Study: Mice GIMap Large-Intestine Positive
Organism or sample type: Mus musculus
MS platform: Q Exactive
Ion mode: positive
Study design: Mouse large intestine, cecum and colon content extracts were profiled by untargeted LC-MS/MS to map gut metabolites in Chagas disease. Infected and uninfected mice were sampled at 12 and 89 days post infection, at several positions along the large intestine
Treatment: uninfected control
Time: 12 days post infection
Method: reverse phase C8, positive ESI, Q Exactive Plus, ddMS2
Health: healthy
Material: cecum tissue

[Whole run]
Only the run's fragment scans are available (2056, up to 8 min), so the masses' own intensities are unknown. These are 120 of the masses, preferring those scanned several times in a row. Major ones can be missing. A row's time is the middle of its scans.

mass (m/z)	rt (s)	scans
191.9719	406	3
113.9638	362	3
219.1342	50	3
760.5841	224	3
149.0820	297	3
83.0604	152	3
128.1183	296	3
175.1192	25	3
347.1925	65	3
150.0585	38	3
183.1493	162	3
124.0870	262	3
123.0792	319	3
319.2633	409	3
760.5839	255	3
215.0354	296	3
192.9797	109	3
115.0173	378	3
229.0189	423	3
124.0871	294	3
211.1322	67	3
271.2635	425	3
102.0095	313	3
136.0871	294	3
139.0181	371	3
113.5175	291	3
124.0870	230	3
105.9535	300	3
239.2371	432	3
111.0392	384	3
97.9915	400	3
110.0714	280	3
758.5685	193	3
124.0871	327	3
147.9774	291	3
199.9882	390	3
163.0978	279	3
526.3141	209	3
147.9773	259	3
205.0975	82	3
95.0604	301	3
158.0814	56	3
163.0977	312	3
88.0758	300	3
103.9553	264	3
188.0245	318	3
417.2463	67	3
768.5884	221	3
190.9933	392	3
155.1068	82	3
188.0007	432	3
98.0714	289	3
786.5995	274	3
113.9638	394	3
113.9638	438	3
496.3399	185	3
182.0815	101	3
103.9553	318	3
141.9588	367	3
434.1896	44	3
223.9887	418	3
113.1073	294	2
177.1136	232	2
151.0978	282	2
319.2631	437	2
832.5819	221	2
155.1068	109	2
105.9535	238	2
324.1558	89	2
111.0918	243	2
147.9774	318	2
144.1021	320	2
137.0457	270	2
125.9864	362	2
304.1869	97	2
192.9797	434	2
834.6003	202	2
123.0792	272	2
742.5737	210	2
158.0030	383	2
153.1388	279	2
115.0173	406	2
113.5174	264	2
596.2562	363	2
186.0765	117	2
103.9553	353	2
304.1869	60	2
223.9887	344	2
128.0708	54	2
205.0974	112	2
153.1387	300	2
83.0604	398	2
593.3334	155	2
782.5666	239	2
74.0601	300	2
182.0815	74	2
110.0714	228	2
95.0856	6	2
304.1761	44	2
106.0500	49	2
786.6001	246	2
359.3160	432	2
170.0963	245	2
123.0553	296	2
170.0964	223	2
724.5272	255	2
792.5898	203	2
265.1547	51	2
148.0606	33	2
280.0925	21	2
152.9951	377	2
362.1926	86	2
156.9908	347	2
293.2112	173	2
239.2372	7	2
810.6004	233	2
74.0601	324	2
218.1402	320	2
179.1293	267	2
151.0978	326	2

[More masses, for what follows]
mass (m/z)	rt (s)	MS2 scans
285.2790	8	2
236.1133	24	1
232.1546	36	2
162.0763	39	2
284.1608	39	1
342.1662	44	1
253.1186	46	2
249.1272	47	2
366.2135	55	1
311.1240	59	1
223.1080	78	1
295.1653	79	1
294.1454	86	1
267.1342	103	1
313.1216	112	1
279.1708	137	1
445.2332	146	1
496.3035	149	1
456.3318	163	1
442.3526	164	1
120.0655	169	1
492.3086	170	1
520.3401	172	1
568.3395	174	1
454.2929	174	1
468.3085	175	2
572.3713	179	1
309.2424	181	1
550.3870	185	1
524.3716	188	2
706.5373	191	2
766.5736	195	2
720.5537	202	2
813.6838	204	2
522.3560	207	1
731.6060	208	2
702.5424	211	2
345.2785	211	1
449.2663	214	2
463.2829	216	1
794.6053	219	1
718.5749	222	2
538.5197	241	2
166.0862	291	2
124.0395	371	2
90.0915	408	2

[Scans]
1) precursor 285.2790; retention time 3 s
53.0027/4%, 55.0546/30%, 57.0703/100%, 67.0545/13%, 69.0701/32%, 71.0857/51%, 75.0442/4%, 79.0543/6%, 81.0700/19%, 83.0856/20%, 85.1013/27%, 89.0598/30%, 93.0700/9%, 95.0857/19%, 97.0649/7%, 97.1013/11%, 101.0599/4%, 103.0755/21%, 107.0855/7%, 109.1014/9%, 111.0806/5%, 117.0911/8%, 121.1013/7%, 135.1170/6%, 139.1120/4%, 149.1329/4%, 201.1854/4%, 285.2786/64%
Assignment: Tentatively stearic acid, CCCCCCCCCCCCCCCCCC(=O)O or a related isomer (C18H36O2, [M+H]+). Class: Fatty Acyls.

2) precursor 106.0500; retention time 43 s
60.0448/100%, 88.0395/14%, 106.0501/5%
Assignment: Likely SERINE, NC(CO)C(=O)O (C3H7NO3, [M+H]+). Class: Carboxylic acids and derivatives.
Structure candidates for C3H7NO3 [M+H]+, most likely first: SERINE, NC(CO)C(=O)O, p=0.72; none of these, p=0.28

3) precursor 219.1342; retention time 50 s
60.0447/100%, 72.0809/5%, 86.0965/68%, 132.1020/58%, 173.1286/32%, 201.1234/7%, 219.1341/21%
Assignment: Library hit: Serylleucine; C9H18N2O4; [M+H]+; CC(C)CC(NC(=O)C(N)CO)C(=O)O. The isomer Ser-Ile (CCC(C)C(NC(=O)C(N)CO)C(=O)O) fits about as well.

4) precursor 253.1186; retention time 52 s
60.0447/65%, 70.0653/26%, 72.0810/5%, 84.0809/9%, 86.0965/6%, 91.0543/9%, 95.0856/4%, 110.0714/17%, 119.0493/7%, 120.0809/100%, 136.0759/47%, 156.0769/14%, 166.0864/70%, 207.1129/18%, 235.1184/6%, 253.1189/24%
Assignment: Tentative: Ser-phe (C12H16N2O4, [M+H]+), NC(CO)C(=O)NC(Cc1ccccc1)C(=O)O, or a close isomer. Compound class: Organic acids and derivatives > Carboxylic acids and derivatives.

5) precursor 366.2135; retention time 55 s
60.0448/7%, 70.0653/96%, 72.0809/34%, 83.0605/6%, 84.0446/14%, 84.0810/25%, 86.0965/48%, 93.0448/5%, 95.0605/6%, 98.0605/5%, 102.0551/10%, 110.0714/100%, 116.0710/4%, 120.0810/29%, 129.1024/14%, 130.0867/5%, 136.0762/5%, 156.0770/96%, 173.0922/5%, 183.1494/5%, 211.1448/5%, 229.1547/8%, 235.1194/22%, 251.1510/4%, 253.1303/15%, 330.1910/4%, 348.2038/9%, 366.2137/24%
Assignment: Tentatively CC(C)CC(N)C(=O)N1CCCC1C(=O)NC(Cc1cnc[nH]1)C(=O)O or a related isomer (C17H27N5O4, [M+H]+).
Structure candidates for C17H27N5O4 [M+H]+, most likely first: CC(C)CC(N)C(=O)N1CCCC1C(=O)NC(Cc1cnc[nH]1)C(=O)O, p=0.49; CCC(C)C(N)C(=O)N1CCCC1C(=O)NC(Cc1cnc[nH]1)C(=O)O, p=0.06; none of these, p=0.45

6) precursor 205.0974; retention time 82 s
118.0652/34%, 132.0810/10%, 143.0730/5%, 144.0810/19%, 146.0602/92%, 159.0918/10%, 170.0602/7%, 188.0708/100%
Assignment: Level 2: Tryptophan | C11H12N2O2 | [M+H]+ | NC(Cc1c[nH]c2ccccc12)C(=O)O. (Organoheterocyclic compounds / Indoles and derivatives)

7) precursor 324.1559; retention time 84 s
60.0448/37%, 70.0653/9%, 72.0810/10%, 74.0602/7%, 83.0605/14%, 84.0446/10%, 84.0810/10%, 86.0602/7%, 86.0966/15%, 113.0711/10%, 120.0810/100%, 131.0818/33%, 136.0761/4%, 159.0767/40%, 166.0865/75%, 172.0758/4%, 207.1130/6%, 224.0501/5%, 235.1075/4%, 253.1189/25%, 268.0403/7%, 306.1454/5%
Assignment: Likely Ala-Ser-Phe, CC(N)C(=O)NC(CO)C(=O)NC(Cc1ccccc1)C(=O)O or a close isomer (C15H21N3O5, [M+H]+). Class: Polypeptides.

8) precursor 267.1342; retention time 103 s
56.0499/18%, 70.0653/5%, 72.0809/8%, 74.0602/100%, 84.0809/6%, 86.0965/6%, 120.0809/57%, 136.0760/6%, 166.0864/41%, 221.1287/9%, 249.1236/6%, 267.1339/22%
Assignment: C13H18N2O4, seen as [M+H]+. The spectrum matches H-Thr-Phe-OH, CC(O)C(N)C(=O)NC(Cc1ccccc1)C(=O)O (MSI level 2). Stereochemistry is not determined. (Carboxylic acids and derivatives)

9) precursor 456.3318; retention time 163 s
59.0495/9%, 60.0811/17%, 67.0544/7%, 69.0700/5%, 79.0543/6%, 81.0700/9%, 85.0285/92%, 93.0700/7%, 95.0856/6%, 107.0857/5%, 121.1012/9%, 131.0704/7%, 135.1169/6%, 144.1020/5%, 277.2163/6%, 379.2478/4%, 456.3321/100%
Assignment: acylcarnitine; CAR 18:2;O2; C25H45NO6; [M+H]+.

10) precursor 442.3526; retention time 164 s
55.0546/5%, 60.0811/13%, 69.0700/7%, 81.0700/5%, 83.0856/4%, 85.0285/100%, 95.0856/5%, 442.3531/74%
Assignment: acylcarnitine; CAR 18:1;O; C25H47NO5; [M+H]+. The places of the oxygens and of any double bond are not determined.

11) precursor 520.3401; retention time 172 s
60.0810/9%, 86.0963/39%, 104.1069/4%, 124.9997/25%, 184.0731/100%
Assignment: Lipid: LPC 18:2 (C26H50NO7P, [M+H]+). Double-bond position and branching are not determined.

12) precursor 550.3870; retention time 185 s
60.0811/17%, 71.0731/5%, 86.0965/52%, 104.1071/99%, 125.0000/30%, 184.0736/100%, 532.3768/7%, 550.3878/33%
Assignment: Level 3: LPC 20:1 | C28H56NO7P | [M+H]+.

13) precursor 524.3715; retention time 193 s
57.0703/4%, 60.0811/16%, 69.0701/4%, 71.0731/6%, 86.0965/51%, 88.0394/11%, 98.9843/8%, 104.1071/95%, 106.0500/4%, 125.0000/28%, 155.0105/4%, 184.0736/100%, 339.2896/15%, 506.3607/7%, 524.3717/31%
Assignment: Lipid: LPC 18:0 (C26H54NO7P, [M+H]+). The spectrum gives chain length, not branching or attachment site.

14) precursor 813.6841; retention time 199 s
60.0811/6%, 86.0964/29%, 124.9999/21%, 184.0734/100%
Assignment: Lipid: SM 42:2;O2 (C47H93N2O6P, [M+H]+). Only the total of carbons and double bonds is known.

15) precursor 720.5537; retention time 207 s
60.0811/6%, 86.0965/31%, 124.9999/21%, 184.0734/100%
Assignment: phosphatidylcholine; PC 31:0; C39H78NO8P; [M+H]+. Only the total of carbons and double bonds is known.

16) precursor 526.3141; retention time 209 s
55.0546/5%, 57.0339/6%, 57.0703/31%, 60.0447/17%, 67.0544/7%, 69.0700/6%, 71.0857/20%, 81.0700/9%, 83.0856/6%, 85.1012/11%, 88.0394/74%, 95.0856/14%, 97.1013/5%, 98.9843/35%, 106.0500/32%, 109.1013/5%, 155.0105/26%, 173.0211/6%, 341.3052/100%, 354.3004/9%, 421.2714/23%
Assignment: Tentatively the lipid LPS 18:0 (C24H48NO9P, [M+H]+).

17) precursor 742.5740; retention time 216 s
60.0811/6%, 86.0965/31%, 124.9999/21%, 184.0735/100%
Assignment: Level 3: PC O-34:3 | C42H80NO7P | [M+H]+. Sum composition; the individual chains are not resolved.

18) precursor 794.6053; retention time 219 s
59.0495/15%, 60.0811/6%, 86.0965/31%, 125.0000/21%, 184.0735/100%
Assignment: [M+H]+ of PC O-38:5, C46H84NO7P (rule-based lipid annotation).

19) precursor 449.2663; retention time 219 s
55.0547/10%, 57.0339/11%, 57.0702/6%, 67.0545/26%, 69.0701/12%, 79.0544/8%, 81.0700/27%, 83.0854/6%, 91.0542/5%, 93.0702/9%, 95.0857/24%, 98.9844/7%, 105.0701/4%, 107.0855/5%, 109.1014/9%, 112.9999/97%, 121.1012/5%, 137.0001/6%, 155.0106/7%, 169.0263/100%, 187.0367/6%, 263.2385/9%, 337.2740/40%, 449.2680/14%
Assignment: Tentatively CCCCCC=CCC=CCCCCCCCC(=O)OCC(O)COP(=O)(O)OC or a related isomer (C22H41O7P, [M+H]+).

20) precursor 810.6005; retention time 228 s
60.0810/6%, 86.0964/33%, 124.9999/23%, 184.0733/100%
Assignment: Lipid: PC 38:4 (C46H84NO8P, [M+H]+).

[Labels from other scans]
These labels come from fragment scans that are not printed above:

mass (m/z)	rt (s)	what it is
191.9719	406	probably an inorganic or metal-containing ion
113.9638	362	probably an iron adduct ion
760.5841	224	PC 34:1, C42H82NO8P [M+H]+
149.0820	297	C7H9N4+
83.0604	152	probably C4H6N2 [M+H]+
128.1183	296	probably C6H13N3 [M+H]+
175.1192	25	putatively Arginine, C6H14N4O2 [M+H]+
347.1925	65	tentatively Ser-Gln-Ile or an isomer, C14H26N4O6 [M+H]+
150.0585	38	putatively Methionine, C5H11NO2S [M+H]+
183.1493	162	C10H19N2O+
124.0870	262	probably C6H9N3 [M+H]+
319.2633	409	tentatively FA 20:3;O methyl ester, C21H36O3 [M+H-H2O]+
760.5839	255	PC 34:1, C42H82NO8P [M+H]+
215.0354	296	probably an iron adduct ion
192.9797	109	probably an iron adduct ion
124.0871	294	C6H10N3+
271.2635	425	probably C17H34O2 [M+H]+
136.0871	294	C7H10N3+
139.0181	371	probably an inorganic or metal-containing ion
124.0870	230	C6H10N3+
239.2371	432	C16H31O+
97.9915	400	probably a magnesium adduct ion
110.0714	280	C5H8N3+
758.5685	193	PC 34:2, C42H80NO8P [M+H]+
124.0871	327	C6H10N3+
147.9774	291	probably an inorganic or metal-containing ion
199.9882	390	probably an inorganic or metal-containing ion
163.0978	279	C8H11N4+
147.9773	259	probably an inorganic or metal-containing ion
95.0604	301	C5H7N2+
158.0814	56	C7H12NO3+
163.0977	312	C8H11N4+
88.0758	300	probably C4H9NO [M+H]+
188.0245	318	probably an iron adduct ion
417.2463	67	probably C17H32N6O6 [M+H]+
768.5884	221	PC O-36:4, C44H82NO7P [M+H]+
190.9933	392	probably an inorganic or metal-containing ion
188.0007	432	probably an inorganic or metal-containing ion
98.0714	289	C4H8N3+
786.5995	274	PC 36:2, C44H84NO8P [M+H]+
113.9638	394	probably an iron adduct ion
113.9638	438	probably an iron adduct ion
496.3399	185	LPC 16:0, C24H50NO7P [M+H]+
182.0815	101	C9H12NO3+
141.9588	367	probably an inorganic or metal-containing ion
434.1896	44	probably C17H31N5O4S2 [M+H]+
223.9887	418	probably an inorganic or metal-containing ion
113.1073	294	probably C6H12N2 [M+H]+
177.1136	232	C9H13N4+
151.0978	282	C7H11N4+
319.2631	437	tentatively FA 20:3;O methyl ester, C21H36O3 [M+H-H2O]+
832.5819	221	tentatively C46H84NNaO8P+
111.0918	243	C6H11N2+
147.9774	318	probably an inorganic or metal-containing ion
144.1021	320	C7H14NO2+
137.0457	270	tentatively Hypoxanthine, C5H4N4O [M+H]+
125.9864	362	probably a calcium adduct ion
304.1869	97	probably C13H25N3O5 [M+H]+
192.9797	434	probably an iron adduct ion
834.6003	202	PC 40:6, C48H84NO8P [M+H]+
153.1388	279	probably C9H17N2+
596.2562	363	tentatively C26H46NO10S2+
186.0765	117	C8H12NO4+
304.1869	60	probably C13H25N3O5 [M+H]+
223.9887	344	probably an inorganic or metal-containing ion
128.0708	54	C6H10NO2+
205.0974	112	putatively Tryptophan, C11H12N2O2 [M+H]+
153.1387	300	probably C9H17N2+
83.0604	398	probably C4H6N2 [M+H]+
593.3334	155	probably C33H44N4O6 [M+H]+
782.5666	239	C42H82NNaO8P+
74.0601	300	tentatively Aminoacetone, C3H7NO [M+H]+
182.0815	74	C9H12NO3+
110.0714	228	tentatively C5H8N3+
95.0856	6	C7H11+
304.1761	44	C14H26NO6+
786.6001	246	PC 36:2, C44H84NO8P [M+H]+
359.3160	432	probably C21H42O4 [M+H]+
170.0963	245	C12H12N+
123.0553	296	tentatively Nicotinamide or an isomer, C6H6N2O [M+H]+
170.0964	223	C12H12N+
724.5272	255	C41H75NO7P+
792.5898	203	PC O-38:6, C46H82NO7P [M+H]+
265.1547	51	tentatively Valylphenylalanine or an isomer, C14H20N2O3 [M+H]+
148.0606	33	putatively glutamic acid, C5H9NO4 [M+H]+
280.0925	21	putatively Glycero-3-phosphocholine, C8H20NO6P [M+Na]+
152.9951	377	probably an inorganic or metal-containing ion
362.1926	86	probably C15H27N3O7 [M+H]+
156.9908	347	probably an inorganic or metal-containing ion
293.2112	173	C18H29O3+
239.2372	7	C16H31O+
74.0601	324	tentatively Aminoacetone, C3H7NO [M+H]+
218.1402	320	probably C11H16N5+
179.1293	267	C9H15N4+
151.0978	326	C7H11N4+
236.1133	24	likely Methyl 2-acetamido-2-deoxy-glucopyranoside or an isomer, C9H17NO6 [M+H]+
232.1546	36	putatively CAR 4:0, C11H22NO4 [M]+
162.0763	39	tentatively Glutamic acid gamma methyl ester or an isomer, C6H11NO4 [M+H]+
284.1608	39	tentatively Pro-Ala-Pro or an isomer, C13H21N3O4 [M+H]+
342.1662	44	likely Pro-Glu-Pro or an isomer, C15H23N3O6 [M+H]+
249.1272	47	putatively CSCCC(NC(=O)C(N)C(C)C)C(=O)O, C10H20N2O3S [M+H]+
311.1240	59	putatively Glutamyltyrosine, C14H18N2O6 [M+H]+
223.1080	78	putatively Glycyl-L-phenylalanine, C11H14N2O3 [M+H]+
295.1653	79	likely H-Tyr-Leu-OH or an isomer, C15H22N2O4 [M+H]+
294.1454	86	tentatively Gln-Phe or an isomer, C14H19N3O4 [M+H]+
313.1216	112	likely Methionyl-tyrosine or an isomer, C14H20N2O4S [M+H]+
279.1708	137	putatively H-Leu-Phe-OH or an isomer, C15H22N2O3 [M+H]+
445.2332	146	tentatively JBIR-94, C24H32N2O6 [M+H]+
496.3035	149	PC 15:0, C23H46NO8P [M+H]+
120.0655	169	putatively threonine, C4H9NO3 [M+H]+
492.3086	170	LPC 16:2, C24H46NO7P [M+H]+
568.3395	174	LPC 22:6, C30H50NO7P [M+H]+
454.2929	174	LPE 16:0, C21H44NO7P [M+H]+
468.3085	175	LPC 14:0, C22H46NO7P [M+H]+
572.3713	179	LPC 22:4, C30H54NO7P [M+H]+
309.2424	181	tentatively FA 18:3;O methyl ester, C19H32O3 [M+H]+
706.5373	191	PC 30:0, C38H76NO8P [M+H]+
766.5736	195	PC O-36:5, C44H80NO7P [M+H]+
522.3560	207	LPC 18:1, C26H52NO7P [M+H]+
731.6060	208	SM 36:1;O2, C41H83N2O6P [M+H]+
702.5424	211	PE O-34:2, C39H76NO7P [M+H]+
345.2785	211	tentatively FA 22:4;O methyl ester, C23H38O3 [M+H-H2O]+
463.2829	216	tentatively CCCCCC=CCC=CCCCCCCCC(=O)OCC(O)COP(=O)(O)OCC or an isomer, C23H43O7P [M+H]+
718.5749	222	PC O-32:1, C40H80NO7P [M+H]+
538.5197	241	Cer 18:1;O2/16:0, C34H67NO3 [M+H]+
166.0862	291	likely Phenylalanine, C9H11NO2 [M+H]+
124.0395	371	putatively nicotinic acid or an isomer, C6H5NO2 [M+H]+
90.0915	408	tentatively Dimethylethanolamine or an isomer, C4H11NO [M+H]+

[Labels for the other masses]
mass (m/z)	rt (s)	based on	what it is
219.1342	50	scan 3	putatively Serylleucine or an isomer, C9H18N2O4 [M+H]+
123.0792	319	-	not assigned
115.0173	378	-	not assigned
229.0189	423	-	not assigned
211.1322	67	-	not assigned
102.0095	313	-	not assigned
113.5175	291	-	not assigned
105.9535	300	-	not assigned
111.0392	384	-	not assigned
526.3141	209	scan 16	tentatively LPS 18:0, C24H48NO9P [M+H]+
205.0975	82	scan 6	putatively Tryptophan, C11H12N2O2 [M+H]+
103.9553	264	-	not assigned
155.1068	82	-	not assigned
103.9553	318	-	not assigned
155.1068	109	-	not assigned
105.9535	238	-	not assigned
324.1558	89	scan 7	likely Ala-Ser-Phe or an isomer, C15H21N3O5 [M+H]+
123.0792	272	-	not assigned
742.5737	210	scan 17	PC O-34:3, C42H80NO7P [M+H]+
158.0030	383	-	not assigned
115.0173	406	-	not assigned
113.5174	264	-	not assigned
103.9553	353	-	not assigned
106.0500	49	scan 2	likely SERINE, C3H7NO3 [M+H]+
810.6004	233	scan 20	PC 38:4, C46H84NO8P [M+H]+
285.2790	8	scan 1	tentatively stearic acid or an isomer, C18H36O2 [M+H]+
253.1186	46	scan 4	tentatively Ser-phe or an isomer, C12H16N2O4 [M+H]+
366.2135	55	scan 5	tentatively CC(C)CC(N)C(=O)N1CCCC1C(=O)NC(Cc1cnc[nH]1)C(=O)O or an isomer, C17H27N5O4 [M+H]+
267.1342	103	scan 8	putatively H-Thr-Phe-OH, C13H18N2O4 [M+H]+
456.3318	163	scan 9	CAR 18:2;O2, C25H45NO6 [M+H]+
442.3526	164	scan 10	CAR 18:1;O, C25H47NO5 [M+H]+
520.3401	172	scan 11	LPC 18:2, C26H50NO7P [M+H]+
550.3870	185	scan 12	LPC 20:1, C28H56NO7P [M+H]+
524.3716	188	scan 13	LPC 18:0, C26H54NO7P [M+H]+
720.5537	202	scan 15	PC 31:0, C39H78NO8P [M+H]+
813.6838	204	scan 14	SM 42:2;O2, C47H93N2O6P [M+H]+
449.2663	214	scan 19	tentatively CCCCCC=CCC=CCCCCCCCC(=O)OCC(O)COP(=O)(O)OC or an isomer, C22H41O7P [M+H]+
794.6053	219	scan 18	PC O-38:5, C46H84NO7P [M+H]+

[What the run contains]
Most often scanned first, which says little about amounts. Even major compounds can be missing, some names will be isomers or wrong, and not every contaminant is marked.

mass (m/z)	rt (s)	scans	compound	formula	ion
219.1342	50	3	putatively Serylleucine or an isomer	C9H18N2O4	[M+H]+
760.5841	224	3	PC 34:1	C42H82NO8P	[M+H]+
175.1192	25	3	putatively Arginine	C6H14N4O2	[M+H]+
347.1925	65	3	tentatively Ser-Gln-Ile or an isomer	C14H26N4O6	[M+H]+
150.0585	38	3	putatively Methionine	C5H11NO2S	[M+H]+
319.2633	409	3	tentatively FA 20:3;O methyl ester	C21H36O3	[M+H-H2O]+
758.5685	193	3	PC 34:2	C42H80NO8P	[M+H]+
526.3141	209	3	tentatively LPS 18:0	C24H48NO9P	[M+H]+
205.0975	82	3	putatively Tryptophan	C11H12N2O2	[M+H]+
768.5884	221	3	PC O-36:4	C44H82NO7P	[M+H]+
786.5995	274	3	PC 36:2	C44H84NO8P	[M+H]+
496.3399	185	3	LPC 16:0	C24H50NO7P	[M+H]+
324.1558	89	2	likely Ala-Ser-Phe or an isomer	C15H21N3O5	[M+H]+
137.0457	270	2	tentatively Hypoxanthine	C5H4N4O	[M+H]+
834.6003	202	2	PC 40:6	C48H84NO8P	[M+H]+
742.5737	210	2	PC O-34:3	C42H80NO7P	[M+H]+
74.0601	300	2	tentatively Aminoacetone	C3H7NO	[M+H]+
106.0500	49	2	likely SERINE	C3H7NO3	[M+H]+
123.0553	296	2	tentatively Nicotinamide or an isomer	C6H6N2O	[M+H]+
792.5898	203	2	PC O-38:6	C46H82NO7P	[M+H]+
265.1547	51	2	tentatively Valylphenylalanine or an isomer	C14H20N2O3	[M+H]+
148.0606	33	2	putatively glutamic acid	C5H9NO4	[M+H]+
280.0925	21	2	putatively Glycero-3-phosphocholine	C8H20NO6P	[M+Na]+
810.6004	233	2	PC 38:4	C46H84NO8P	[M+H]+
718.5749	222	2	PC O-32:1	C40H80NO7P	[M+H]+
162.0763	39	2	tentatively Glutamic acid gamma methyl ester or an isomer	C6H11NO4	[M+H]+
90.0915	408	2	tentatively Dimethylethanolamine or an isomer	C4H11NO	[M+H]+
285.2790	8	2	tentatively stearic acid or an isomer	C18H36O2	[M+H]+
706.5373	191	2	PC 30:0	C38H76NO8P	[M+H]+
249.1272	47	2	putatively CSCCC(NC(=O)C(N)C(C)C)C(=O)O	C10H20N2O3S	[M+H]+
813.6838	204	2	SM 42:2;O2	C47H93N2O6P	[M+H]+
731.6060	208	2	SM 36:1;O2	C41H83N2O6P	[M+H]+
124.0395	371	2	putatively nicotinic acid or an isomer	C6H5NO2	[M+H]+
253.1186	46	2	tentatively Ser-phe or an isomer	C12H16N2O4	[M+H]+
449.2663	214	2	tentatively CCCCCC=CCC=CCCCCCCCC(=O)OCC(O)COP(=O)(O)OC or an isomer	C22H41O7P	[M+H]+
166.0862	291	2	likely Phenylalanine	C9H11NO2	[M+H]+
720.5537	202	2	PC 31:0	C39H78NO8P	[M+H]+
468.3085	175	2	LPC 14:0	C22H46NO7P	[M+H]+
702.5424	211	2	PE O-34:2	C39H76NO7P	[M+H]+
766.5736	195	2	PC O-36:5	C44H80NO7P	[M+H]+
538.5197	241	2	Cer 18:1;O2/16:0	C34H67NO3	[M+H]+
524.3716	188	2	LPC 18:0	C26H54NO7P	[M+H]+
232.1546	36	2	putatively CAR 4:0	C11H22NO4	[M]+
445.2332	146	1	tentatively JBIR-94	C24H32N2O6	[M+H]+
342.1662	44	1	likely Pro-Glu-Pro or an isomer	C15H23N3O6	[M+H]+
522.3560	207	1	LPC 18:1	C26H52NO7P	[M+H]+
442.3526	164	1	CAR 18:1;O	C25H47NO5	[M+H]+
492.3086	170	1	LPC 16:2	C24H46NO7P	[M+H]+
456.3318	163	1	CAR 18:2;O2	C25H45NO6	[M+H]+
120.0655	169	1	putatively threonine	C4H9NO3	[M+H]+
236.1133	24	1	likely Methyl 2-acetamido-2-deoxy-glucopyranoside or an isomer	C9H17NO6	[M+H]+
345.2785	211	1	tentatively FA 22:4;O methyl ester	C23H38O3	[M+H-H2O]+
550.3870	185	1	LPC 20:1	C28H56NO7P	[M+H]+
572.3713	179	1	LPC 22:4	C30H54NO7P	[M+H]+
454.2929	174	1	LPE 16:0	C21H44NO7P	[M+H]+
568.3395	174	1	LPC 22:6	C30H50NO7P	[M+H]+
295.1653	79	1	likely H-Tyr-Leu-OH or an isomer	C15H22N2O4	[M+H]+
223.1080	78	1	putatively Glycyl-L-phenylalanine	C11H14N2O3	[M+H]+
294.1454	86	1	tentatively Gln-Phe or an isomer	C14H19N3O4	[M+H]+
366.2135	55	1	tentatively CC(C)CC(N)C(=O)N1CCCC1C(=O)NC(Cc1cnc[nH]1)C(=O)O or an isomer	C17H27N5O4	[M+H]+
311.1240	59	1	putatively Glutamyltyrosine	C14H18N2O6	[M+H]+
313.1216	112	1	likely Methionyl-tyrosine or an isomer	C14H20N2O4S	[M+H]+
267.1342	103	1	putatively H-Thr-Phe-OH	C13H18N2O4	[M+H]+
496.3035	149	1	PC 15:0	C23H46NO8P	[M+H]+
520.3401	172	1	LPC 18:2	C26H50NO7P	[M+H]+
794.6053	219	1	PC O-38:5	C46H84NO7P	[M+H]+
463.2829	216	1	tentatively CCCCCC=CCC=CCCCCCCCC(=O)OCC(O)COP(=O)(O)OCC or an isomer	C23H43O7P	[M+H]+
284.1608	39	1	tentatively Pro-Ala-Pro or an isomer	C13H21N3O4	[M+H]+
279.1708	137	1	putatively H-Leu-Phe-OH or an isomer	C15H22N2O3	[M+H]+
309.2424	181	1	tentatively FA 18:3;O methyl ester	C19H32O3	[M+H]+